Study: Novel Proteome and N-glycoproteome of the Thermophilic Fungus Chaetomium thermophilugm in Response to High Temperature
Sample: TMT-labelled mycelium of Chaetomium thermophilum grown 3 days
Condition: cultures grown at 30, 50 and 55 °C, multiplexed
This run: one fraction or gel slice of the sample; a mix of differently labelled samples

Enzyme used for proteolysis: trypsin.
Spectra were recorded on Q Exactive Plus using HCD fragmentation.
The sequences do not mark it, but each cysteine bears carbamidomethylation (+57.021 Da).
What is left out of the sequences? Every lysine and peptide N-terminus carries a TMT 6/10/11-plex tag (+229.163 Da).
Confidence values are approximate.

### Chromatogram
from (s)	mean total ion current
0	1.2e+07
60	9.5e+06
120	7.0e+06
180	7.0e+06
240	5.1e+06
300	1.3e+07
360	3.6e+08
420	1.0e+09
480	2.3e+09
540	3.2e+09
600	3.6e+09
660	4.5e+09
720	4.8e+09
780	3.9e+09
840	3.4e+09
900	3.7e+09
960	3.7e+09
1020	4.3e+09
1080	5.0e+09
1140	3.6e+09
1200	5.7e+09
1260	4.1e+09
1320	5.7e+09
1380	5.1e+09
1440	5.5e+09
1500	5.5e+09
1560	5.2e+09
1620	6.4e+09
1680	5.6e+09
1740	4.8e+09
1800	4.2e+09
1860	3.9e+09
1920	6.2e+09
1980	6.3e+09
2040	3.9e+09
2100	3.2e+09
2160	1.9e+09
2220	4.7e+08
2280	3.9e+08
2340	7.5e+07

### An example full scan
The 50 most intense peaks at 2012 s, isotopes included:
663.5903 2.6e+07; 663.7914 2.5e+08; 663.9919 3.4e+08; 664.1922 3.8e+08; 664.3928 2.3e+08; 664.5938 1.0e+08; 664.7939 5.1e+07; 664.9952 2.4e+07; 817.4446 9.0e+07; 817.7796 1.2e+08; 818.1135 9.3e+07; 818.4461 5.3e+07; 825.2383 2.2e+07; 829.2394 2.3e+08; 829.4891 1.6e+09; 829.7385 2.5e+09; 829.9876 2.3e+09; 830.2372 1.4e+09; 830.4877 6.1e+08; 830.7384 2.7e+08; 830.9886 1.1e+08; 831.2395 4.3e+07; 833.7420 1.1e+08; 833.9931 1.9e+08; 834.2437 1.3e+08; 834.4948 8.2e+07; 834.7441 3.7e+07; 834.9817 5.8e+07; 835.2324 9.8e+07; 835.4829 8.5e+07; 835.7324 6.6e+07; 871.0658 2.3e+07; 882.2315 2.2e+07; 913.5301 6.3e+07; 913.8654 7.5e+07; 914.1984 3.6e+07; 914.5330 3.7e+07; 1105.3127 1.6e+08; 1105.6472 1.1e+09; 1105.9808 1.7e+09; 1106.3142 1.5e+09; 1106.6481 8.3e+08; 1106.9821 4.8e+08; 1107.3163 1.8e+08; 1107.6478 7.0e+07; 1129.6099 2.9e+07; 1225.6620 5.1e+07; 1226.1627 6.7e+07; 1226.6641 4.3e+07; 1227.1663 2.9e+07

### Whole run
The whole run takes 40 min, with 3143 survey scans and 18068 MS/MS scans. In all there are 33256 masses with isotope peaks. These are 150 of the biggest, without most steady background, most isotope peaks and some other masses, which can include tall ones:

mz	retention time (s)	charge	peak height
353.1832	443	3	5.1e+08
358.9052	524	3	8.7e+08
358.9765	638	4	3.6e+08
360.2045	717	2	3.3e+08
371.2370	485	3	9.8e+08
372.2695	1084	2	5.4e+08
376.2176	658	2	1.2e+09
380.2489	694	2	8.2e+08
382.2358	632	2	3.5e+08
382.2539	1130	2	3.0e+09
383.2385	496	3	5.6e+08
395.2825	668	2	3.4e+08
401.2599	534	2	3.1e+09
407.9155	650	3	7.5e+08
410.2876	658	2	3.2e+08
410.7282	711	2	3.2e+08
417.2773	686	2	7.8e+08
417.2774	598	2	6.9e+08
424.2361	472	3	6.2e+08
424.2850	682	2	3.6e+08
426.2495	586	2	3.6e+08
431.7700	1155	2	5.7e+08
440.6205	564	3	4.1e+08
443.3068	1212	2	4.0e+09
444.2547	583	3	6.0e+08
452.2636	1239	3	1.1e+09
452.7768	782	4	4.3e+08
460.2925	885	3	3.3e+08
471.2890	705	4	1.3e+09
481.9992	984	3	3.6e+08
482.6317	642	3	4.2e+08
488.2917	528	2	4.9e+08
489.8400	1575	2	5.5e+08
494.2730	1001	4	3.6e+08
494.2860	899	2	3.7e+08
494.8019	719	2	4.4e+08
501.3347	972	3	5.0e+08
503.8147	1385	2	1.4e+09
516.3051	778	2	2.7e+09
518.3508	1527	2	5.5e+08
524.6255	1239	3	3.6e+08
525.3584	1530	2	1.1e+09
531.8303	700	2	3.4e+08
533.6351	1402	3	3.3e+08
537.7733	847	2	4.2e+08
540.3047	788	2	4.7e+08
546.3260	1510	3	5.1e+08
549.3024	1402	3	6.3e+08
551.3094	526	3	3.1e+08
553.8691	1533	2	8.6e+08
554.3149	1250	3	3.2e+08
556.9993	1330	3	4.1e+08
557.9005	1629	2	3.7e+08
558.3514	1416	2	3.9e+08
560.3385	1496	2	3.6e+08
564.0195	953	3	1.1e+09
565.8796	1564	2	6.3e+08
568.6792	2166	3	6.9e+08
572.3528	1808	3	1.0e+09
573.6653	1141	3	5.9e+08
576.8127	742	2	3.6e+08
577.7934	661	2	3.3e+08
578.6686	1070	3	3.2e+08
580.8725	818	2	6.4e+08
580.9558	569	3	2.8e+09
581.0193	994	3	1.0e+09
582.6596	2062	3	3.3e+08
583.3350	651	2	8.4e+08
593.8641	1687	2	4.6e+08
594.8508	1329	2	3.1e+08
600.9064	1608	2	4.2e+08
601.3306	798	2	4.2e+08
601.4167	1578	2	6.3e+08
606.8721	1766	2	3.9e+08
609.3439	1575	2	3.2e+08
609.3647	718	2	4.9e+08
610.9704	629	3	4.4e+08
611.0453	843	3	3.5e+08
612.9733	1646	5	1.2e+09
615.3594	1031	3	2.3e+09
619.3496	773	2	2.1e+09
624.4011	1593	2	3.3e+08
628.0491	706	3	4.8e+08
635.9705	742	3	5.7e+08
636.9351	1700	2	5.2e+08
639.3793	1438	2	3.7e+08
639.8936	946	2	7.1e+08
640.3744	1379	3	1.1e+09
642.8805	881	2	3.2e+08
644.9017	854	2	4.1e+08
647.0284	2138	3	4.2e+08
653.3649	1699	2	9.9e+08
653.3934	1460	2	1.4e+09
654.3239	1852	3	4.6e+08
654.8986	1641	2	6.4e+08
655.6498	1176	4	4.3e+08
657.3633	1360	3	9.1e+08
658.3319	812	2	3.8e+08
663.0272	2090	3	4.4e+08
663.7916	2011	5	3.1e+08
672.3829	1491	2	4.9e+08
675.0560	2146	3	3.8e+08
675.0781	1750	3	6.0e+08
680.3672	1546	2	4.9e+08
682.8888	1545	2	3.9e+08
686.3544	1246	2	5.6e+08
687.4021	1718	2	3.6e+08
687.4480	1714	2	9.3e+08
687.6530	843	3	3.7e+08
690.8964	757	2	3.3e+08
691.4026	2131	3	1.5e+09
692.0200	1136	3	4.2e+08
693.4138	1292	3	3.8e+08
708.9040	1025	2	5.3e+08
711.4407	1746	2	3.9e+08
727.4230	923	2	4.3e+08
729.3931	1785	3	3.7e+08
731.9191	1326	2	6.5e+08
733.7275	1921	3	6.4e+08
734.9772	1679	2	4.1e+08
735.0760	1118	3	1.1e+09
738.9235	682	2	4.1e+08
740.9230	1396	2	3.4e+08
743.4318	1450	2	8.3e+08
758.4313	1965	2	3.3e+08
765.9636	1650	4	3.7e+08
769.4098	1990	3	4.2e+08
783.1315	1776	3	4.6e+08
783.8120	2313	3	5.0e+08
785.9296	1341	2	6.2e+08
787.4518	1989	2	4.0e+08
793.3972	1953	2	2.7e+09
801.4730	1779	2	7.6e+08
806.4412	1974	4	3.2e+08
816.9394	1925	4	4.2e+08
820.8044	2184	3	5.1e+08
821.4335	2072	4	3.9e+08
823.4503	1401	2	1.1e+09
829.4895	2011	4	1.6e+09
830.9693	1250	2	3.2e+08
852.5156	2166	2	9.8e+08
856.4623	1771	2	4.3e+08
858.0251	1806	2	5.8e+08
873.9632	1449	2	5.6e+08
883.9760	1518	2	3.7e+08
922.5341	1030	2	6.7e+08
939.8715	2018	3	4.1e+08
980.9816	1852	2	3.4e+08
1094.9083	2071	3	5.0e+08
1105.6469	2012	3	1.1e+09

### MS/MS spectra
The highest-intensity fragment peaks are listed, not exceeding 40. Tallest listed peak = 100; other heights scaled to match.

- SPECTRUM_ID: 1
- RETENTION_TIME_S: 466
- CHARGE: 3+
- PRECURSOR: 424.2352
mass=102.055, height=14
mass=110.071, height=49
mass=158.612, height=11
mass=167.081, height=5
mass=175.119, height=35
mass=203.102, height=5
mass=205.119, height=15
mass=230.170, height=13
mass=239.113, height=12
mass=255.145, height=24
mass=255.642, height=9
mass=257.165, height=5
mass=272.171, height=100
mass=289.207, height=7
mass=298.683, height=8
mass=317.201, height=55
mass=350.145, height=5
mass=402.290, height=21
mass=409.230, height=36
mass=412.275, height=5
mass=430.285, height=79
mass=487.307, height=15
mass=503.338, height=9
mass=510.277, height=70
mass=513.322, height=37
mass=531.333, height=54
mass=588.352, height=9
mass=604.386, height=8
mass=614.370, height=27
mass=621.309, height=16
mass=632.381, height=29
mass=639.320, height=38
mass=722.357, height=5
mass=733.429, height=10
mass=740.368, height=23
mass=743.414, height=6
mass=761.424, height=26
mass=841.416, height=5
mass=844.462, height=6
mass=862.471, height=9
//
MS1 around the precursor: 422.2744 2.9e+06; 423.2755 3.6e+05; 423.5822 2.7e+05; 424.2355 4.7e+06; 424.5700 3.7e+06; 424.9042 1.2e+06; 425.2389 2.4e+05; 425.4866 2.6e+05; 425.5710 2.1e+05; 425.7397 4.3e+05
Possible peptides:
1. SLTTETHPR | 0.99
Source protein: Glucanase (CTHT_0031000, G0S477, Chaetomium thermophilum)
Peaks accounted for: 272.171 y2 | 430.285 b2 | 510.277 y4 | 317.201 b1 | 531.333 b3 | 110.071 H immonium | 639.320 y5 | 513.322 b3-H2O | 409.230 y3 | 175.119 y1 | 632.381 b4 | 614.370 b4-H2O | 761.424 b5 | 255.145 y2-NH3 | 740.368 y6 | 402.290 a2 | 621.309 y5-H2O | 205.119 y3(2+) | 102.055 E immonium | 230.170 intact tag | 239.113 TH internal | 733.429 a5 | 503.338 a3 | 255.642 y4(2+) | 862.471 b6 | 604.386 a4 | 289.207 a1 | 844.462 b6-H2O | 743.414 b5-H2O | 412.275 b2-H2O | 203.102 TT internal | 722.357 y6-H2O | 841.416 y7

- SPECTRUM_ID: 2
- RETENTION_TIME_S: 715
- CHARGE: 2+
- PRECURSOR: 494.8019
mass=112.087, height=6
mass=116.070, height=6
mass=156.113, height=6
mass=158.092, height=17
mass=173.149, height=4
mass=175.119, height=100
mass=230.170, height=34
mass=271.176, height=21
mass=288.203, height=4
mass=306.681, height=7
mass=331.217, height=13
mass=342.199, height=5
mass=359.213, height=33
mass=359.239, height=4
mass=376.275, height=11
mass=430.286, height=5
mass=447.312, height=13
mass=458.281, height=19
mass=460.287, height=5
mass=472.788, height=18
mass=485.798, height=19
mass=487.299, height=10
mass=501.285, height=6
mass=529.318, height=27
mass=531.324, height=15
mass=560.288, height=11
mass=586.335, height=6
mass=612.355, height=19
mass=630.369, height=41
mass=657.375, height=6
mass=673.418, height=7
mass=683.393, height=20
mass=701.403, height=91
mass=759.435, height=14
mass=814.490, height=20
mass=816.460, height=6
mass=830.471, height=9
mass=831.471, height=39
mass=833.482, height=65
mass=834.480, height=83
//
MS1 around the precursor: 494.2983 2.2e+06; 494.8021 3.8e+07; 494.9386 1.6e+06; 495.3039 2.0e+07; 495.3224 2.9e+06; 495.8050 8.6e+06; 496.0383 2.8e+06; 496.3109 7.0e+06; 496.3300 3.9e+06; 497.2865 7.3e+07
Possible peptides:
1. EVATAIR | 0.98
Source protein: Small ribosomal subunit protein uS5 (CTHT_0047910, G0SAV4, Chaetomium thermophilum)
Peaks accounted for: 175.119 y1 | 701.403 b5 | 630.369 b4 | 230.170 intact tag | 359.213 b1 | 529.318 b3 | 271.176 y2-NH3 | 683.393 b5-H2O | 814.490 b6 | 485.798 precursor-H2O(2+) | 458.281 b2 | 612.355 b4-H2O | 158.092 y1-NH3 | 531.324 y5 | 331.217 a1 | 112.087 R-NH3 immonium | 460.287 y4 | 430.286 a2 | 359.239 y3 | 288.203 y2

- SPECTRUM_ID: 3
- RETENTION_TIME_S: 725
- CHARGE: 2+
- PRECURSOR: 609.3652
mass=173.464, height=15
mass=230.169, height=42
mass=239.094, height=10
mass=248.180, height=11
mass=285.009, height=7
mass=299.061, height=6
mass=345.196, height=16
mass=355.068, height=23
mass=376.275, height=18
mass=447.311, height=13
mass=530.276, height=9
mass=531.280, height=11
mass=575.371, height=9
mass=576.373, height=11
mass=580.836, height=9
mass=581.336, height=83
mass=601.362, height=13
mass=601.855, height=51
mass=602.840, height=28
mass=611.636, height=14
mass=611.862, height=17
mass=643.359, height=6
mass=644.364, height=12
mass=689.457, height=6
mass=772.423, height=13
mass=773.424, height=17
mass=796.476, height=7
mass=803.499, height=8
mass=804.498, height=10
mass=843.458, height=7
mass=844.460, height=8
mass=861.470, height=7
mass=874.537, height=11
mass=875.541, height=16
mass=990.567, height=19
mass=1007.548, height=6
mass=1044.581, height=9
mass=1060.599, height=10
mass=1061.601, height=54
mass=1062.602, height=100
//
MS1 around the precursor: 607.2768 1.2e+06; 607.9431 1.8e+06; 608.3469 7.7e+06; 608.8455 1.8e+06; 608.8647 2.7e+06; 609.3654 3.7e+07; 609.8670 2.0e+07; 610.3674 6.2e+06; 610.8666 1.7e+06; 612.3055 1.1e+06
Possible peptides:
1. DANLQAK | 0.90
Source protein: Iron-sulfur cluster biogenesis chaperone, mitochondrial (CTHT_0033740, G0S5V3, Chaetomium thermophilum)
Peaks accounted for: 230.169 intact tag | 376.275 y1 | 345.196 b1 | 447.311 y2 | 575.371 y3 | 530.276 b3 | 643.359 b4

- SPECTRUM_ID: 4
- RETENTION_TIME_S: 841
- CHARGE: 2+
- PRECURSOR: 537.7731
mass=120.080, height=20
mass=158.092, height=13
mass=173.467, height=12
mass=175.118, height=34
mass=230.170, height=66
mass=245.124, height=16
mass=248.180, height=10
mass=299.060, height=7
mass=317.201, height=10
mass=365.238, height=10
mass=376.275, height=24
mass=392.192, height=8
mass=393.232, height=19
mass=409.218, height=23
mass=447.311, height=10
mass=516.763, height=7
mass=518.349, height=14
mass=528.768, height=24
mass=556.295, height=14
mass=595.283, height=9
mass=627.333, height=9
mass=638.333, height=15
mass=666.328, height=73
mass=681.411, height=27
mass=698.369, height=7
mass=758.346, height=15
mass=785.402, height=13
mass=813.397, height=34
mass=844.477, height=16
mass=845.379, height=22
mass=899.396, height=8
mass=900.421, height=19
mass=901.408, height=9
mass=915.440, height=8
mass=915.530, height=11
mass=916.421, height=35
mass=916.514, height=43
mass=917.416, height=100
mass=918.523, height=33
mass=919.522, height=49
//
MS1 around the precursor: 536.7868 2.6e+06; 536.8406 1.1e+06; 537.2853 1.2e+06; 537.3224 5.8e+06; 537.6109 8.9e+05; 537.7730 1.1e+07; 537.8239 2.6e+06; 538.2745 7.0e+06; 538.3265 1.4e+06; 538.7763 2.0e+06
Possible peptides:
1. SYGEFSR | 0.95
Source protein: Putative heat shock protein (CTHT_0042100, G0SAF6, Chaetomium thermophilum)
Peaks accounted for: 666.328 b4 | 230.170 intact tag | 175.118 y1 | 813.397 b5 | 528.768 precursor-H2O(2+) | 409.218 y3 | 120.080 F immonium | 900.421 b6 | 245.124 y2-NH3 | 638.333 a4 | 758.346 y6 | 158.092 y1-NH3 | 785.402 a5 | 317.201 b1 | 595.283 y5 | 392.192 y3-NH3

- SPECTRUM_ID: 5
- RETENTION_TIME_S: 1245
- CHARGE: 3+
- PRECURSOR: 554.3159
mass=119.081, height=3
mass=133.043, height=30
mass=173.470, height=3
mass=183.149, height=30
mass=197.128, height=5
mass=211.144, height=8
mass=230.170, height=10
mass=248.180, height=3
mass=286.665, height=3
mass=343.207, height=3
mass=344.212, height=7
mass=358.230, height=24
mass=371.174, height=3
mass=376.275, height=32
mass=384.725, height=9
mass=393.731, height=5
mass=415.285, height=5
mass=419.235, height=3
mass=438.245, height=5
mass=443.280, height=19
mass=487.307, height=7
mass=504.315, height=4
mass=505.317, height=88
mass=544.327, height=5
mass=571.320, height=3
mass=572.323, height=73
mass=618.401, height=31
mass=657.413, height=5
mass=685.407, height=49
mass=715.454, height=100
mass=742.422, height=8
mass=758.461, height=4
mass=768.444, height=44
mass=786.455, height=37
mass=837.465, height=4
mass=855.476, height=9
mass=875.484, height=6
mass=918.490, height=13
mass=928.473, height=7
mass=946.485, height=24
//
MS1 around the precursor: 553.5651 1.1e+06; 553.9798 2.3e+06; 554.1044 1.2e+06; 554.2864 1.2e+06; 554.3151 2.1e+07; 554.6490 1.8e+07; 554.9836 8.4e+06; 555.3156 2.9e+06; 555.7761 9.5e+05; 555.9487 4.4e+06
Possible peptides:
1. NVELTCPIEK | 0.99
Source protein: Phosphatidylglycerol/phosphatidylinositol transfer protein (CTHT_0030370, G0S3R7, Chaetomium thermophilum)
Peaks accounted for: 715.454 y4 | 505.317 y2 | 572.323 b3 | 685.407 b4 | 768.444 b5-H2O | 786.455 b5 | 376.275 y1 | 618.401 y3 | 133.043 C(cam) immonium | 183.149 PI-CO internal | 946.485 b6 | 358.230 y4(2+) | 443.280 b2 | 918.490 a6 | 230.170 intact tag | 211.144 PI internal | 344.212 b1 | 928.473 b6-H2O | 487.307 y2-H2O | 875.484 y5 | 438.245 y5(2+) | 657.413 a4 | 415.285 a2 | 544.327 a3 | 758.461 a5 | 371.174 CPI internal

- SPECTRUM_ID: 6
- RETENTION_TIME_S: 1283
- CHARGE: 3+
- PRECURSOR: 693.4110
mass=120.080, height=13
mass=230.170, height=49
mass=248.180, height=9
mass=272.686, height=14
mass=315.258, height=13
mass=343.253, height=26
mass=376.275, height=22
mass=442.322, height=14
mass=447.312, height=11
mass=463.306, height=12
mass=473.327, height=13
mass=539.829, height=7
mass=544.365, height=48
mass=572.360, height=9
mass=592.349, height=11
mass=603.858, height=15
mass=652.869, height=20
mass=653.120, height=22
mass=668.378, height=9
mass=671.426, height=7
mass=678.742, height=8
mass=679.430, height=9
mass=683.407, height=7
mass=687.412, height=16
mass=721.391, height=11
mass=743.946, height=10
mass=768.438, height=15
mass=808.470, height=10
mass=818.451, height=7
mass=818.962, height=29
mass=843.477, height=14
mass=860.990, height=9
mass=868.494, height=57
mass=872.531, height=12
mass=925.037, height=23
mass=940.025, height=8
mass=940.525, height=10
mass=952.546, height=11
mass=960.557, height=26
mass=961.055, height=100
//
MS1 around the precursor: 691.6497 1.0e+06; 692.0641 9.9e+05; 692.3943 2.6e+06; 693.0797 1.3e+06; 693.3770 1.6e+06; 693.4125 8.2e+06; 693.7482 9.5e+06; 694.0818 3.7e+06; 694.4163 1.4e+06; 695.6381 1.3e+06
Possible peptides:
1. IVTSIEQKEESK | 0.98
Source protein: Putative 14-3-3 protein (CTHT_0054410, G0SBQ5, Chaetomium thermophilum)
Peaks accounted for: 868.494 y11(2+) | 230.170 intact tag | 818.962 y10(2+) | 343.253 b1 | 376.275 y1 | 687.412 precursor-H2O(3+) | 603.858 y6(2+) | 768.438 y9(2+) | 442.322 b2 | 843.477 b11-NH3(2+) | 315.258 a1 | 463.306 y2 | 872.531 b6 | 592.349 y3 | 721.391 y4 | 808.470 b10(2+) | 743.946 b9(2+) | 679.430 b8(2+) | 668.378 y7(2+) | 539.829 y5(2+)

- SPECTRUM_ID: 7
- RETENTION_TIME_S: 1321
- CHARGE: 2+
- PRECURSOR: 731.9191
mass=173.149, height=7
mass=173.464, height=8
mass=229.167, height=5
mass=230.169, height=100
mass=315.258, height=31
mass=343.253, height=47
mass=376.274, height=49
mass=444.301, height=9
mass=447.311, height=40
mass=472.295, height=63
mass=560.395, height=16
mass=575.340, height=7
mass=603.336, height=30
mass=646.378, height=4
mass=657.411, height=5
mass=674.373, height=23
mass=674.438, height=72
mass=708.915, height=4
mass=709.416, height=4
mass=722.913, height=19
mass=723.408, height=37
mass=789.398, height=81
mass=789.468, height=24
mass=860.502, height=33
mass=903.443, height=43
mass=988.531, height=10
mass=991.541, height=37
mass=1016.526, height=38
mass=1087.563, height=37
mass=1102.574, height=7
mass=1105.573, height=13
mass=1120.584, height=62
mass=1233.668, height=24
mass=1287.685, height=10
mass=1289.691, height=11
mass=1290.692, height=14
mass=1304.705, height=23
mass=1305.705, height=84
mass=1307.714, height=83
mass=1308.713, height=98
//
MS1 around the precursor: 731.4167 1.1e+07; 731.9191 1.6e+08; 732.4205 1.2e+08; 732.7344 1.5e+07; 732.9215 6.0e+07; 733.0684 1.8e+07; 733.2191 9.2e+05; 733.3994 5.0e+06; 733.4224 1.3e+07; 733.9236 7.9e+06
Possible peptides:
1. IEMADNLAK | 0.99
Source protein: Mitochondrial outer membrane protein porin (CTHT_0063120, G0SEB1, Chaetomium thermophilum)
Peaks accounted for: 230.169 intact tag | 789.398 b5 | 674.438 y4 | 472.295 b2 | 1120.584 y8 | 376.274 y1 | 343.253 b1 | 903.443 b6 | 447.311 y2 | 1016.526 b7 | 723.408 precursor-NH3(2+) | 1087.563 b8 | 991.541 y7 | 860.502 y6 | 315.258 a1 | 603.336 b3 | 789.468 y5 | 674.373 b4 | 722.913 precursor-H2O(2+) | 560.395 y3 | 988.531 a7 | 444.301 a2 | 1102.574 y8-H2O | 575.340 a3 | 657.411 y4-NH3 | 646.378 a4

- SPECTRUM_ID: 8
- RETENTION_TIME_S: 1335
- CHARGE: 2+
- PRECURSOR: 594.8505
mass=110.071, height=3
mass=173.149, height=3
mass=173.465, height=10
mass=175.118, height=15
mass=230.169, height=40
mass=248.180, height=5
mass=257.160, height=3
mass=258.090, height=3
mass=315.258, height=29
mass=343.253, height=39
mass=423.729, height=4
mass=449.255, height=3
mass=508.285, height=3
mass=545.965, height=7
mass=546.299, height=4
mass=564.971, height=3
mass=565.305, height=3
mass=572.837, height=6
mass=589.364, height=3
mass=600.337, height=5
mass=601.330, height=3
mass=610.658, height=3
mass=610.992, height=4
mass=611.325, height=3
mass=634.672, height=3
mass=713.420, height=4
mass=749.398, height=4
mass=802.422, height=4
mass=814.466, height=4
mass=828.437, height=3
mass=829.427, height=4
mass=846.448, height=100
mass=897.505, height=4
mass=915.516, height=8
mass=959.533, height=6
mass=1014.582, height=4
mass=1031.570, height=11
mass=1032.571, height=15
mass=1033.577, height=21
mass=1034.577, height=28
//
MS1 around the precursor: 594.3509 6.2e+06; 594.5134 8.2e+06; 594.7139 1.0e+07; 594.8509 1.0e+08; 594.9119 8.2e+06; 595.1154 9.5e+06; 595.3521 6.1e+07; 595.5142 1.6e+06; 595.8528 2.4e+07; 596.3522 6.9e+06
Possible peptides:
1. IPCLTTVR | 0.99
Source protein: Glucoamylase (CTHT_0020730, G0S3E5, Chaetomium thermophilum)
Peaks accounted for: 846.448 y7 | 230.169 intact tag | 343.253 b1 | 315.258 a1 | 175.118 y1 | 915.516 b6 | 600.337 b3 | 713.420 b4 | 749.398 y6 | 423.729 y7(2+) | 897.505 b6-H2O | 1014.582 b7 | 814.466 b5 | 829.427 y7-NH3 | 828.437 y7-H2O | 589.364 y5 | 257.160 y2-NH3 | 258.090 PC internal

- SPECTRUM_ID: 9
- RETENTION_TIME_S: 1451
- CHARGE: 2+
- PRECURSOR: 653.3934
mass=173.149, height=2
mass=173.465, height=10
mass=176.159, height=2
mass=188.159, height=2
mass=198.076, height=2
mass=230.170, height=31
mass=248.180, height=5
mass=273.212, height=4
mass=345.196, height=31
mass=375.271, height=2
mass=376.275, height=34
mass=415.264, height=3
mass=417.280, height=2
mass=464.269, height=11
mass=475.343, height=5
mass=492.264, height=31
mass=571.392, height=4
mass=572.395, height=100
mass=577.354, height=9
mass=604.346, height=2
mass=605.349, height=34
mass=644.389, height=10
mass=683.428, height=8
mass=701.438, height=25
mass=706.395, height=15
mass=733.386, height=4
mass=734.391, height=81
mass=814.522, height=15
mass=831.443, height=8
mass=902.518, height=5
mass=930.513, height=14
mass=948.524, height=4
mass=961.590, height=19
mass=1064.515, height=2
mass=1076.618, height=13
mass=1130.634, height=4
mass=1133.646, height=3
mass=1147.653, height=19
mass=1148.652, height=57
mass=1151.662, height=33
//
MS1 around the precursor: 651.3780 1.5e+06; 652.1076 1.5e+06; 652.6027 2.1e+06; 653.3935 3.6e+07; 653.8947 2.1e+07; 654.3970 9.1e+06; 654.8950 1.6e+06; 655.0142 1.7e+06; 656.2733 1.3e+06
Possible peptides:
1. DFLEPVK | 0.99
Source protein: Peroxidase (CTHT_0054130, G0SBM7, Chaetomium thermophilum)
Peaks accounted for: 572.395 y3 | 734.391 b4 | 376.275 y1 | 605.349 b3 | 230.170 intact tag | 345.196 b1 | 492.264 b2 | 701.438 y4 | 961.590 y6 | 814.522 y5 | 706.395 a4 | 930.513 b6 | 464.269 a2 | 644.389 precursor-H2O(2+) | 577.354 a3 | 683.428 y4-H2O | 831.443 b5 | 475.343 y2 | 902.518 a6

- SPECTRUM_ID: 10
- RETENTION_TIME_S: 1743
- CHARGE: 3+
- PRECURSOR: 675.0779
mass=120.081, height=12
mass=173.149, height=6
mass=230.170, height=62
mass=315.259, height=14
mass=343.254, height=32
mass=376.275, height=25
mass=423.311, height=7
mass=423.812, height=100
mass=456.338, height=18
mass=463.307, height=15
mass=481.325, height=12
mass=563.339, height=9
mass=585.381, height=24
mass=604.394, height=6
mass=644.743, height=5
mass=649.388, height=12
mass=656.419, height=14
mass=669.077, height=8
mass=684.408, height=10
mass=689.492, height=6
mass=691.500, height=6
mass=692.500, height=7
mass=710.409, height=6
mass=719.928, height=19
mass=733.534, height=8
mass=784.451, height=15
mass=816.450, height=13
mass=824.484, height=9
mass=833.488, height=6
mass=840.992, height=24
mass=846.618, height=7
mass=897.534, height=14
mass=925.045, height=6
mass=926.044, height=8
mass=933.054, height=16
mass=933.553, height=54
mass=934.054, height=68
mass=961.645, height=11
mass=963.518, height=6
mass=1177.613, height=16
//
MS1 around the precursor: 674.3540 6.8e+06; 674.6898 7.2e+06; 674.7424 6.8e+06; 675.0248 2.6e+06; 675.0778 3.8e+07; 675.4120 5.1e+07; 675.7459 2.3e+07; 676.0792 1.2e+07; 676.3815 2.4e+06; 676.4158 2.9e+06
Possible peptides:
1. LLEACFVDLKK | 0.99
Source protein: Malate dehydrogenase (CTHT_0032190, G0S4Z3, Chaetomium thermophilum)
Peaks accounted for: 423.812 y3(2+) | 230.170 intact tag | 343.254 b1 | 376.275 y1 | 585.381 b3 | 840.992 y10(2+) | 719.928 y8(2+) | 456.338 b2 | 1177.613 b8 | 784.451 y9(2+) | 656.419 b4 | 315.259 a1 | 816.450 b5 | 120.081 F immonium | 481.325 y4(2+) | 961.645 y4 | 684.408 y7(2+) | 824.484 b10(2+) | 669.077 precursor-H2O(3+) | 733.534 y2 | 846.618 y3 | 963.518 b6 | 604.394 y6(2+)

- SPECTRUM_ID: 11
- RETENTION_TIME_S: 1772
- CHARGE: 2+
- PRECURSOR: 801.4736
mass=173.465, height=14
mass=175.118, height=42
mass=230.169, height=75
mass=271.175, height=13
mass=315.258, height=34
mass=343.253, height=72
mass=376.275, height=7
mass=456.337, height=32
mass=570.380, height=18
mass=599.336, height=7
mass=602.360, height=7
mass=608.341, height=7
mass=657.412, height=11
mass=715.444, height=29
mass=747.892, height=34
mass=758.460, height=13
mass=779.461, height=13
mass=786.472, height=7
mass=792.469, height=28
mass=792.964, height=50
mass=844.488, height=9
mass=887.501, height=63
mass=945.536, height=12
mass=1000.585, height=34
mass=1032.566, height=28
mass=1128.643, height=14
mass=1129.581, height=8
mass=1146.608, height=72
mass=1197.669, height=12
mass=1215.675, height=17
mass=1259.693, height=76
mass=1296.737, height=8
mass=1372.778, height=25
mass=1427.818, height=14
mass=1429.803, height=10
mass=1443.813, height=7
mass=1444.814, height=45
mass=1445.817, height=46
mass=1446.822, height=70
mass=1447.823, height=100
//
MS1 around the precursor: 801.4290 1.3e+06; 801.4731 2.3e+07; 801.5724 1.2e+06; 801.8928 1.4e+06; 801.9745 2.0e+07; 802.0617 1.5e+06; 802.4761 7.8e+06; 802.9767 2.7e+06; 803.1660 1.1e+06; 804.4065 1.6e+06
Possible peptides:
1. LINSTEIQSVLR | 0.99
Source protein: 60S ribosomal protein L4-like protein (CTHT_0061540, G0SFC3, Chaetomium thermophilum)
Peaks accounted for: 1259.693 y11 | 230.169 intact tag | 343.253 b1 | 1146.608 y10 | 887.501 b6 | 792.964 precursor-NH3(2+) | 175.118 y1 | 315.258 a1 | 1000.585 b7 | 456.337 b2 | 715.444 y6 | 792.469 precursor-H2O(2+) | 1032.566 y9 | 570.380 b3 | 1215.675 b9 | 1128.643 b8 | 1427.818 b11 | 271.175 y2-NH3 | 758.460 b5 | 945.536 y8 | 1197.669 b9-H2O | 657.412 b4 | 844.488 y7 | 1296.737 b10-H2O | 1129.581 y10-NH3 | 602.360 y5

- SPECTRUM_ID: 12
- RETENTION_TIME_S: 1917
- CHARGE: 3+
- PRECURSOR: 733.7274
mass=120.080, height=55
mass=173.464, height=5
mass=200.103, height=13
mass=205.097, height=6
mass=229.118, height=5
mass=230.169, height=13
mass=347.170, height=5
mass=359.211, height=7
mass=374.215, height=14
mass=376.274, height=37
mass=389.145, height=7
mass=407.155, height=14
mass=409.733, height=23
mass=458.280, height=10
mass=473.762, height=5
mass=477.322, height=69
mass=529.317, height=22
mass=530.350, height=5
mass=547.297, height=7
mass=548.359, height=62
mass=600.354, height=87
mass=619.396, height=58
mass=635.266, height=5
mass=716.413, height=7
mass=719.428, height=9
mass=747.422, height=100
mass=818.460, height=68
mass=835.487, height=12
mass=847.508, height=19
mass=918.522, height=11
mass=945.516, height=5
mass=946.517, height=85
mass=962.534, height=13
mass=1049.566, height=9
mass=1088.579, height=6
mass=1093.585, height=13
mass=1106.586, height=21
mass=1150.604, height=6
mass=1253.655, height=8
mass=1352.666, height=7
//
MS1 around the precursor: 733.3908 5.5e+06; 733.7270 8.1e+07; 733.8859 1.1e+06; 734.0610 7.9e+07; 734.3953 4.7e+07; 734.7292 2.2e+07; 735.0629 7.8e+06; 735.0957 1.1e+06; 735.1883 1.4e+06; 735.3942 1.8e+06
Possible peptides:
1. EVAAFAQFGSDLDAATK | 0.99
Source protein: ATP synthase subunit alpha (CTHT_0073120, G0SHR7, Chaetomium thermophilum)
Peaks accounted for: 747.422 b5 | 600.354 b4 | 946.517 b7 | 477.322 y2 | 818.460 b6 | 548.359 y3 | 619.396 y4 | 120.080 F immonium | 376.274 y1 | 529.317 b3 | 1106.586 y9 | 847.508 y6 | 407.155 FGSD internal | 1093.585 b8 | 200.103 AQ internal | 230.169 intact tag | 962.534 y7 | 918.522 a7 | 458.280 b2 | 1049.566 y8 | 719.428 a5 | 1253.655 y10 | 716.413 y5-H2O | 1352.666 b11 | 359.211 b1 | 1088.579 y9-H2O | 1150.604 b9 | 205.097 FG internal | 530.350 y3-H2O | 347.170 FAQ internal | 229.118 DL internal

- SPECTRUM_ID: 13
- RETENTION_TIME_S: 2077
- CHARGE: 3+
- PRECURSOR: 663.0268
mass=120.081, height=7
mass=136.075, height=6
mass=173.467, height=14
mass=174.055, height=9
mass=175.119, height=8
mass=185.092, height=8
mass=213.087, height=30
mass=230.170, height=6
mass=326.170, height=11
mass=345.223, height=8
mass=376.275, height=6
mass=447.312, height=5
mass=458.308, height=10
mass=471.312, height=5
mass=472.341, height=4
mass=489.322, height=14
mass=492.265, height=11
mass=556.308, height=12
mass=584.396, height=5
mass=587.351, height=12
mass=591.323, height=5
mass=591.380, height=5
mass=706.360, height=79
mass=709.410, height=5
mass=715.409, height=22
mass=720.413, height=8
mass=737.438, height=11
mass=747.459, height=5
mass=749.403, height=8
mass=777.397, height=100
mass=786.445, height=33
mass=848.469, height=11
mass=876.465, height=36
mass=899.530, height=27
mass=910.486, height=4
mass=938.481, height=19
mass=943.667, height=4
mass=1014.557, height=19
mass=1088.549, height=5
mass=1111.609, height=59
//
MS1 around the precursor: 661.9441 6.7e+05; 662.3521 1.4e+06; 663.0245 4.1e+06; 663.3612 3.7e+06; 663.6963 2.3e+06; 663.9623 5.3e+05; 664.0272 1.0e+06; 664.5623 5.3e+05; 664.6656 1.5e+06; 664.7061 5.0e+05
Possible peptides:
1. FDVDAVPDLAQELGIR | 0.99
Source protein: Thioredoxin (CTHT_0037020, G0S7P1, Chaetomium thermophilum)
Peaks accounted for: 777.397 b5 | 706.360 b4 | 1111.609 y10 | 876.465 b6 | 786.445 y7 | 213.087 PD internal | 899.530 y8 | 715.409 y6 | 1014.557 y9 | 556.308 y10(2+) | 587.351 y5 | 848.469 a6 | 326.170 PDL internal | 492.265 b2 | 458.308 y4 | 175.119 y1 | 345.223 y3 | 185.092 PD-CO internal | 749.403 a5 | 120.081 F immonium | 230.170 intact tag | 1088.549 b8

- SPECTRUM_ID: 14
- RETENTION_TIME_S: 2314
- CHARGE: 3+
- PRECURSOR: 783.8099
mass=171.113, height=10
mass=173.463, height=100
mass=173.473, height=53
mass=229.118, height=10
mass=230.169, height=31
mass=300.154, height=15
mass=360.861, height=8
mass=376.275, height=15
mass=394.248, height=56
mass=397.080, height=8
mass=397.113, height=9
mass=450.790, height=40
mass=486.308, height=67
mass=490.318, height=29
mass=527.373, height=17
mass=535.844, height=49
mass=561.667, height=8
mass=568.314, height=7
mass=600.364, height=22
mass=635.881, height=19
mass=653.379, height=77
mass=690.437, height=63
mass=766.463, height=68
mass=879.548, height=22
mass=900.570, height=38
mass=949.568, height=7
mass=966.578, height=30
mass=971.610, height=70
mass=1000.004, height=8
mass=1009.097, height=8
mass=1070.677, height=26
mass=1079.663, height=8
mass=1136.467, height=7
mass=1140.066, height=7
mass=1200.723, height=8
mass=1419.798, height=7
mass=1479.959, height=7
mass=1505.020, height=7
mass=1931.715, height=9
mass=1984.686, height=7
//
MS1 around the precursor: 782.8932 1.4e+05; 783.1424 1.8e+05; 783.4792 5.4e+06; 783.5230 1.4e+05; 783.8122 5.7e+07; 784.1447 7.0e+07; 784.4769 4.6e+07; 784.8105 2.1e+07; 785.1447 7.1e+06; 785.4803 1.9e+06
Possible peptides:
1. LIAYPIAVEALSLIYNK | 0.99
Source protein: Maltose/maltodextrin-binding periplasmic protein (malE, P0AEX9, Escherichia coli)
Peaks accounted for: 653.379 y3 | 971.610 b7 | 766.463 y4 | 690.437 b4 | 900.570 b6 | 230.169 intact tag | 966.578 y6 | 490.318 y2 | 1070.677 b8 | 879.548 y5 | 527.373 b3 | 376.275 y1 | 300.154 AVE internal | 229.118 VE internal | 171.113 AV internal | 1079.663 y7

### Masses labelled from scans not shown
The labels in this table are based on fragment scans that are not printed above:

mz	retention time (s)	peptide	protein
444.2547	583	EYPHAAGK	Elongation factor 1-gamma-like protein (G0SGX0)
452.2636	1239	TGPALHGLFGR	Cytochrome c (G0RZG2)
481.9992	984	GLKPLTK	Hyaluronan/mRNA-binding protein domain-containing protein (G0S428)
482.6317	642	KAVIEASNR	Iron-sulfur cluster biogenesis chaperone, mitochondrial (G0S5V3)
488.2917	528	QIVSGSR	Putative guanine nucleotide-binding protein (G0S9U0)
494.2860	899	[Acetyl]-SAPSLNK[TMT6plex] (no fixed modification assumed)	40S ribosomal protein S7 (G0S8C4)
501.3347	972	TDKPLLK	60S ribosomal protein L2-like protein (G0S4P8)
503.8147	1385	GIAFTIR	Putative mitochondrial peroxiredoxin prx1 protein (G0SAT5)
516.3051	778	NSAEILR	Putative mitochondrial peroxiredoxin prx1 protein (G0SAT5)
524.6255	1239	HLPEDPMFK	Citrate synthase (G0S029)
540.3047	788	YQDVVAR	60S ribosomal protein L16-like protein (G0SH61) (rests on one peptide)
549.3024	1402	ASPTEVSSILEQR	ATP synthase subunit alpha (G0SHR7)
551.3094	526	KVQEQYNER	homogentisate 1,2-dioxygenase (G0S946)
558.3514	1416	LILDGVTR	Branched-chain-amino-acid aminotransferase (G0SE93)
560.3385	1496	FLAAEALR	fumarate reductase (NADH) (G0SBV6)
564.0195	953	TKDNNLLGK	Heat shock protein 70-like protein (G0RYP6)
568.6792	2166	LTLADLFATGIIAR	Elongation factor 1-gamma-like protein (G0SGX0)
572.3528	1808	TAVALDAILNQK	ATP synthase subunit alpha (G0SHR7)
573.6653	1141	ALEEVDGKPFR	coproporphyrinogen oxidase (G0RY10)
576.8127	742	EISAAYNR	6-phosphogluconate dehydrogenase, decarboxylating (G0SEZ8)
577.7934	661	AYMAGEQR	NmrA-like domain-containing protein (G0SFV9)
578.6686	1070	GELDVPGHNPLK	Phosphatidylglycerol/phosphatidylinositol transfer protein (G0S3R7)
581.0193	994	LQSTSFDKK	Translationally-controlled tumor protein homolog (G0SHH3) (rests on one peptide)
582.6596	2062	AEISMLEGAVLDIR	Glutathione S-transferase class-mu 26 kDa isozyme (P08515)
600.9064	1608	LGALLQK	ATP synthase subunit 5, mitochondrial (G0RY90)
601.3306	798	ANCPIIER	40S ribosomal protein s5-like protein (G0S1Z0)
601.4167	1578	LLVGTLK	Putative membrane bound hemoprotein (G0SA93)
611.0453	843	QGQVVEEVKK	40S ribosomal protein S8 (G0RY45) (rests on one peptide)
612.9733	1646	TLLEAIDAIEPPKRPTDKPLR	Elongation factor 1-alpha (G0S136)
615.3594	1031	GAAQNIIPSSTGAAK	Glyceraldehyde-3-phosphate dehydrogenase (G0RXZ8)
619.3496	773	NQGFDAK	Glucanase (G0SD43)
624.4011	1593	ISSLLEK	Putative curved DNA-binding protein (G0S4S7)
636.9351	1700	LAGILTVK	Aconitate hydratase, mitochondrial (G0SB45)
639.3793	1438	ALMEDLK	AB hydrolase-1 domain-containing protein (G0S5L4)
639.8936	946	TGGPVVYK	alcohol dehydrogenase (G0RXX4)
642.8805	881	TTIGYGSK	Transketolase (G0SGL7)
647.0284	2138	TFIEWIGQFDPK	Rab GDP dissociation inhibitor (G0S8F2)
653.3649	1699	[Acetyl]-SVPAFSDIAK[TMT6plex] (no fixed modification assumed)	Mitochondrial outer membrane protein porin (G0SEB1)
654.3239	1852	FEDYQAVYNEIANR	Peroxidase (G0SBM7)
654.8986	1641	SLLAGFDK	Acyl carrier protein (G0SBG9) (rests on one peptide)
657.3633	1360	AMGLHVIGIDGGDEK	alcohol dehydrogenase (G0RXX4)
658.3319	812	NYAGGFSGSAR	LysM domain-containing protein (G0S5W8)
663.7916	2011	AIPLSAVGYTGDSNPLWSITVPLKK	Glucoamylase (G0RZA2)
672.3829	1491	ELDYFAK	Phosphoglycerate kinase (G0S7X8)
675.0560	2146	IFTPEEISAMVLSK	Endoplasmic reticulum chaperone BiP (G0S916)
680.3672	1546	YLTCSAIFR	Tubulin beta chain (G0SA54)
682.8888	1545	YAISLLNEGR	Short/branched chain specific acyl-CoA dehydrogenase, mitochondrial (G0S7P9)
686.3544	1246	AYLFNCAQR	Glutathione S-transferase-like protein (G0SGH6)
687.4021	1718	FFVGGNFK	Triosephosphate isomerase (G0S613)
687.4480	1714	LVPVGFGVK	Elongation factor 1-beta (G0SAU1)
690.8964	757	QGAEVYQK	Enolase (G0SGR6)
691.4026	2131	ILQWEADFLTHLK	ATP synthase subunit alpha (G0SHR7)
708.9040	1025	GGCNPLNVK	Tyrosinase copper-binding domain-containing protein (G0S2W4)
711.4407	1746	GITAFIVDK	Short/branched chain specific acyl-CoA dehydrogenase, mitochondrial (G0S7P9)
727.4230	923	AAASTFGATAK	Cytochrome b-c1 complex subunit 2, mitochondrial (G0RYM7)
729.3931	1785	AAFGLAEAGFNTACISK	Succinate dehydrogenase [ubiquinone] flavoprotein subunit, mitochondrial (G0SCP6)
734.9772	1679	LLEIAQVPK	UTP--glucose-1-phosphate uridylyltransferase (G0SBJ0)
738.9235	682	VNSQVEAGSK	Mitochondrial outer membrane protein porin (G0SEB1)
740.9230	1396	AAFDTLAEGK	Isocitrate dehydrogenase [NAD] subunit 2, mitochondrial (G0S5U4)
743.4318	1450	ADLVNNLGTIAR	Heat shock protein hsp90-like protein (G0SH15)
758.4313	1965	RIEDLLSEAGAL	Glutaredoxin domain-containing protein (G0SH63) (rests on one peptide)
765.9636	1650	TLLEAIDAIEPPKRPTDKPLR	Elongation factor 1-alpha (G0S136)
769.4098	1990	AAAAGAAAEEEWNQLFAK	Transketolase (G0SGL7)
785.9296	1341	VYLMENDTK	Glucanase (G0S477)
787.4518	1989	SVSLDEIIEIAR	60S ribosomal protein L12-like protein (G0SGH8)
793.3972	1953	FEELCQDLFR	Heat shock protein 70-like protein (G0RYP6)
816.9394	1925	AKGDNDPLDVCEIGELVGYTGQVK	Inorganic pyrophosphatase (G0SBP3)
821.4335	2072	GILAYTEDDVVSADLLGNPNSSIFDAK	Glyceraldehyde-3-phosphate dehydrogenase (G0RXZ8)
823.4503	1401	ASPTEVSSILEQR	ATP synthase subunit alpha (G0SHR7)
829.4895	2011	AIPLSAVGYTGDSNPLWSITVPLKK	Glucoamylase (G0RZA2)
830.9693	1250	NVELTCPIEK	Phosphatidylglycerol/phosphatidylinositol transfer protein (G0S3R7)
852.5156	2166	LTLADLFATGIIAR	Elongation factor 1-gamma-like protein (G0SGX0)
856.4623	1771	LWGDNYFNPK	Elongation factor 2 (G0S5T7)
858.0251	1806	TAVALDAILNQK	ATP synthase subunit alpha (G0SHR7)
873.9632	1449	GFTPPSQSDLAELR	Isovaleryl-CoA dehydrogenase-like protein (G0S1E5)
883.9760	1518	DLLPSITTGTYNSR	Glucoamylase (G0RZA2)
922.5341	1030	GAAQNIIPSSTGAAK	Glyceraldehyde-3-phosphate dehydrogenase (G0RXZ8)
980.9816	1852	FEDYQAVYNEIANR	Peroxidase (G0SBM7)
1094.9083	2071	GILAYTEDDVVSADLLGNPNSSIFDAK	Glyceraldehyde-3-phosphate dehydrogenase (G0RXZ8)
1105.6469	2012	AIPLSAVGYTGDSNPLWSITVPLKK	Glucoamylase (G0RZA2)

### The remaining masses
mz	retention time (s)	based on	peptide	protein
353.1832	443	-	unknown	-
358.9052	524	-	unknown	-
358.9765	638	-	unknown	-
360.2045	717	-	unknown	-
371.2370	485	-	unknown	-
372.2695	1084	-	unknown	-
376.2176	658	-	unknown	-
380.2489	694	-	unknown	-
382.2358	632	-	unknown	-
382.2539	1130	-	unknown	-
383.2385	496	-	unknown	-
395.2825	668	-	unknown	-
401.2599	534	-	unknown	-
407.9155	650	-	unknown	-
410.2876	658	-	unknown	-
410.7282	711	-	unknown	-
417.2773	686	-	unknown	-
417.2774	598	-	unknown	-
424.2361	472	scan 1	SLTTETHPR	Glucanase (G0S477)
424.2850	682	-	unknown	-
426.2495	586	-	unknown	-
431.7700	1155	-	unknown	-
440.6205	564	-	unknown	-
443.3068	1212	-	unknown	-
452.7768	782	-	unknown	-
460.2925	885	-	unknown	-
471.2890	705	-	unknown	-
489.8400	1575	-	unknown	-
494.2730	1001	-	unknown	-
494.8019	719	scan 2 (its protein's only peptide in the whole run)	EVATAIR	Small ribosomal subunit protein uS5 (G0SAV4) (rests on one peptide)
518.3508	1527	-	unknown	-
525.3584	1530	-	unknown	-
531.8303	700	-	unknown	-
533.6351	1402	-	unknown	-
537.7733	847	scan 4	SYGEFSR	Putative heat shock protein (G0SAF6)
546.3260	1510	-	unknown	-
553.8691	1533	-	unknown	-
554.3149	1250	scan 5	NVELTCPIEK	Phosphatidylglycerol/phosphatidylinositol transfer protein (G0S3R7)
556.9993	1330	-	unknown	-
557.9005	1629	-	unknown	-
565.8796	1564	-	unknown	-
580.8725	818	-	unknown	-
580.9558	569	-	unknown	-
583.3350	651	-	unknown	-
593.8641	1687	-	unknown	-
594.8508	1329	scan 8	IPCLTTVR	Glucoamylase (G0S3E5)
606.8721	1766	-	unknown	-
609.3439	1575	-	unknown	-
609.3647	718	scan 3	DANLQAK	Iron-sulfur cluster biogenesis chaperone, mitochondrial (G0S5V3)
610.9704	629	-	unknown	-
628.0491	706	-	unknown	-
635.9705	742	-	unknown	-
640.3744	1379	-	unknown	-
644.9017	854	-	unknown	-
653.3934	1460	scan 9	DFLEPVK	Peroxidase (G0SBM7)
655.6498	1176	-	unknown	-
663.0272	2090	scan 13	FDVDAVPDLAQELGIR	Thioredoxin (G0S7P1)
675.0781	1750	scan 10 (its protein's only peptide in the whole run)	LLEACFVDLKK	Malate dehydrogenase (G0S4Z3) (rests on one peptide)
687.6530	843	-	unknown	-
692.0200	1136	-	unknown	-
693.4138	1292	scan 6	IVTSIEQKEESK	Putative 14-3-3 protein (G0SBQ5)
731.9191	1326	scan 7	IEMADNLAK	Mitochondrial outer membrane protein porin (G0SEB1)
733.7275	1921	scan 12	EVAAFAQFGSDLDAATK	ATP synthase subunit alpha (G0SHR7)
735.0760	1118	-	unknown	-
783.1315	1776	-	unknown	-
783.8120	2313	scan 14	LIAYPIAVEALSLIYNK	malE
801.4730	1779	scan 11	LINSTEIQSVLR	60S ribosomal protein L4-like protein (G0SFC3)
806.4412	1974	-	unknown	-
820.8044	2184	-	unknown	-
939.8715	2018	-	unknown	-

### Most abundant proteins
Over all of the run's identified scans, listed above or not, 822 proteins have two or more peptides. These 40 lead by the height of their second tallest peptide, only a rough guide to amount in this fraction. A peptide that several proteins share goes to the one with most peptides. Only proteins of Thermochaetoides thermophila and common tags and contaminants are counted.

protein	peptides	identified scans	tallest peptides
Putative mitochondrial peroxiredoxin prx1 protein (CTHT_0047710, G0SAT5, Chaetomium thermophilum)	3	8	2.7e+09 1.4e+09 6.0e+06
ATP synthase subunit alpha (CTHT_0073120, G0SHR7, Chaetomium thermophilum)	14	63	1.5e+09 1.1e+09 1.0e+09
Glyceraldehyde-3-phosphate dehydrogenase (CTHT_0004880, G0RXZ8, Chaetomium thermophilum)	11	47	2.3e+09 1.1e+09 3.9e+08
Heat shock protein 70-like protein (CTHT_0007430, G0RYP6, Chaetomium thermophilum)	15	43	2.7e+09 1.1e+09 3.6e+08
alcohol dehydrogenase (CTHT_0004620, G0RXX4, Chaetomium thermophilum)	4	13	9.1e+08 7.1e+08 5.1e+06
Mitochondrial outer membrane protein porin (CTHT_0063120, G0SEB1, Chaetomium thermophilum)	7	18	9.9e+08 6.5e+08 4.1e+08
Glucanase (CTHT_0031000, G0S477, Chaetomium thermophilum)	15	32	6.2e+08 6.2e+08 1.7e+08
Elongation factor 1-gamma-like protein (CTHT_0067860, G0SGX0, Chaetomium thermophilum)	8	27	9.8e+08 6.0e+08 3.1e+07
Elongation factor 1-alpha (CTHT_0012210, G0S136, Chaetomium thermophilum)	13	37	1.2e+09 4.7e+08 5.1e+07
Peroxidase (CTHT_0054130, G0SBM7, Chaetomium thermophilum)	4	11	1.4e+09 4.6e+08 3.2e+07
Iron-sulfur cluster biogenesis chaperone, mitochondrial (CTHT_0033740, G0S5V3, Chaetomium thermophilum)	7	13	4.9e+08 4.2e+08 2.4e+07
Short/branched chain specific acyl-CoA dehydrogenase, mitochondrial (CTHT_0037110, G0S7P9, Chaetomium thermophilum)	5	14	3.9e+08 3.9e+08 3.4e+07
Glucoamylase (CTHT_0002240, G0RZA2, Chaetomium thermophilum)	20	48	1.1e+09 3.7e+08 2.4e+08
Transketolase (CTHT_0066780, G0SGL7, Chaetomium thermophilum)	5	10	4.2e+08 3.2e+08 1.4e+08
Phosphatidylglycerol/phosphatidylinositol transfer protein (CTHT_0030370, G0S3R7, Chaetomium thermophilum)	2	7	3.2e+08 3.2e+08
ATP synthase subunit 5, mitochondrial (CTHT_0005850, G0RY90, Chaetomium thermophilum)	3	6	4.2e+08 3.0e+08 2.4e+07
AB hydrolase-1 domain-containing protein (CTHT_0024670, G0S5L4, Chaetomium thermophilum)	4	8	3.7e+08 2.6e+08 1.1e+08
60S ribosomal protein L12-like protein (CTHT_0066380, G0SGH8, Chaetomium thermophilum)	2	8	4.0e+08 2.6e+08
60S ribosomal protein L2-like protein (CTHT_0023090, G0S4P8, Chaetomium thermophilum)	4	6	5.0e+08 2.6e+08 3.0e+07
Succinate dehydrogenase [ubiquinone] flavoprotein subunit, mitochondrial (CTHT_0057970, G0SCP6, Chaetomium thermophilum)	8	26	3.7e+08 2.5e+08 2.2e+08
Glutathione S-transferase-like protein (CTHT_0066360, G0SGH6, Chaetomium thermophilum)	5	16	5.6e+08 2.2e+08 2.0e+08
40S ribosomal protein S7 (CTHT_0021240, G0S8C4, Chaetomium thermophilum)	3	6	3.7e+08 2.2e+08 3.5e+06
Elongation factor 2 (CTHT_0033570, G0S5T7, Chaetomium thermophilum)	11	24	4.3e+08 2.1e+08 2.0e+08
Probable alpha/beta-glucosidase agdC (CTHT_0050770, G0SD45, Chaetomium thermophilum)	7	15	2.1e+08 2.1e+08 4.6e+07
Hyaluronan/mRNA-binding protein domain-containing protein (CTHT_0022330, G0S428, Chaetomium thermophilum)	4	11	3.6e+08 2.0e+08 8.2e+07
Cytochrome b-c1 complex subunit 2, mitochondrial (CTHT_0007240, G0RYM7, Chaetomium thermophilum)	4	13	4.3e+08 1.9e+08 1.6e+07
nitric oxide dioxygenase (CTHT_0019520, G0S336, Chaetomium thermophilum)	5	12	2.0e+08 1.9e+08 9.7e+07
SGNH hydrolase-type esterase domain-containing protein (CTHT_0024070, G0S548, Chaetomium thermophilum)	4	9	2.1e+08 1.8e+08 1.7e+08
LysM domain-containing protein (CTHT_0025200, G0S5W8, Chaetomium thermophilum)	6	18	3.8e+08 1.7e+08 1.2e+08
Probable enoyl-CoA hydratase, mitochondrial (CTHT_0070770, G0SFG9, Chaetomium thermophilum)	6	12	2.0e+08 1.7e+08 8.8e+07
Isocitrate dehydrogenase [NAD] subunit 2, mitochondrial (CTHT_0033640, G0S5U4, Chaetomium thermophilum)	2	6	3.4e+08 1.7e+08
Alpha-L-arabinofuranosidase (CTHT_0034750, G0S6F6, Chaetomium thermophilum)	2	3	2.5e+08 1.7e+08
Glutathione S-transferase class-mu 26 kDa isozyme (P08515, Schistosoma japonicum)	5	28	3.3e+08 1.6e+08 1.9e+06
ATP-dependent RNA helicase SUB2 (CTHT_0012740, G0S189, Chaetomium thermophilum)	5	11	2.0e+08 1.6e+08 5.6e+07
Uncharacterized protein (CTHT_0029880, G0S8H3, Chaetomium thermophilum)	5	9	2.1e+08 1.6e+08 1.0e+08
RNA recognition motif-containing protein (CTHT_0044440, G0S940, Chaetomium thermophilum)	2	3	1.9e+08 1.6e+08
Probable Xaa-Pro aminopeptidase P (CTHT_0022480, G0S4E0, Chaetomium thermophilum)	7	9	1.7e+08 1.5e+08 1.5e+07
Rhodanese domain-containing protein (CTHT_0072010, G0SFT0, Chaetomium thermophilum)	3	5	2.2e+08 1.5e+08 1.3e+08
Branched-chain-amino-acid aminotransferase (CTHT_0062930, G0SE93, Chaetomium thermophilum)	2	5	3.9e+08 1.5e+08
fumarate reductase (NADH) (CTHT_0054940, G0SBV6, Chaetomium thermophilum)	10	19	3.6e+08 1.4e+08 9.2e+07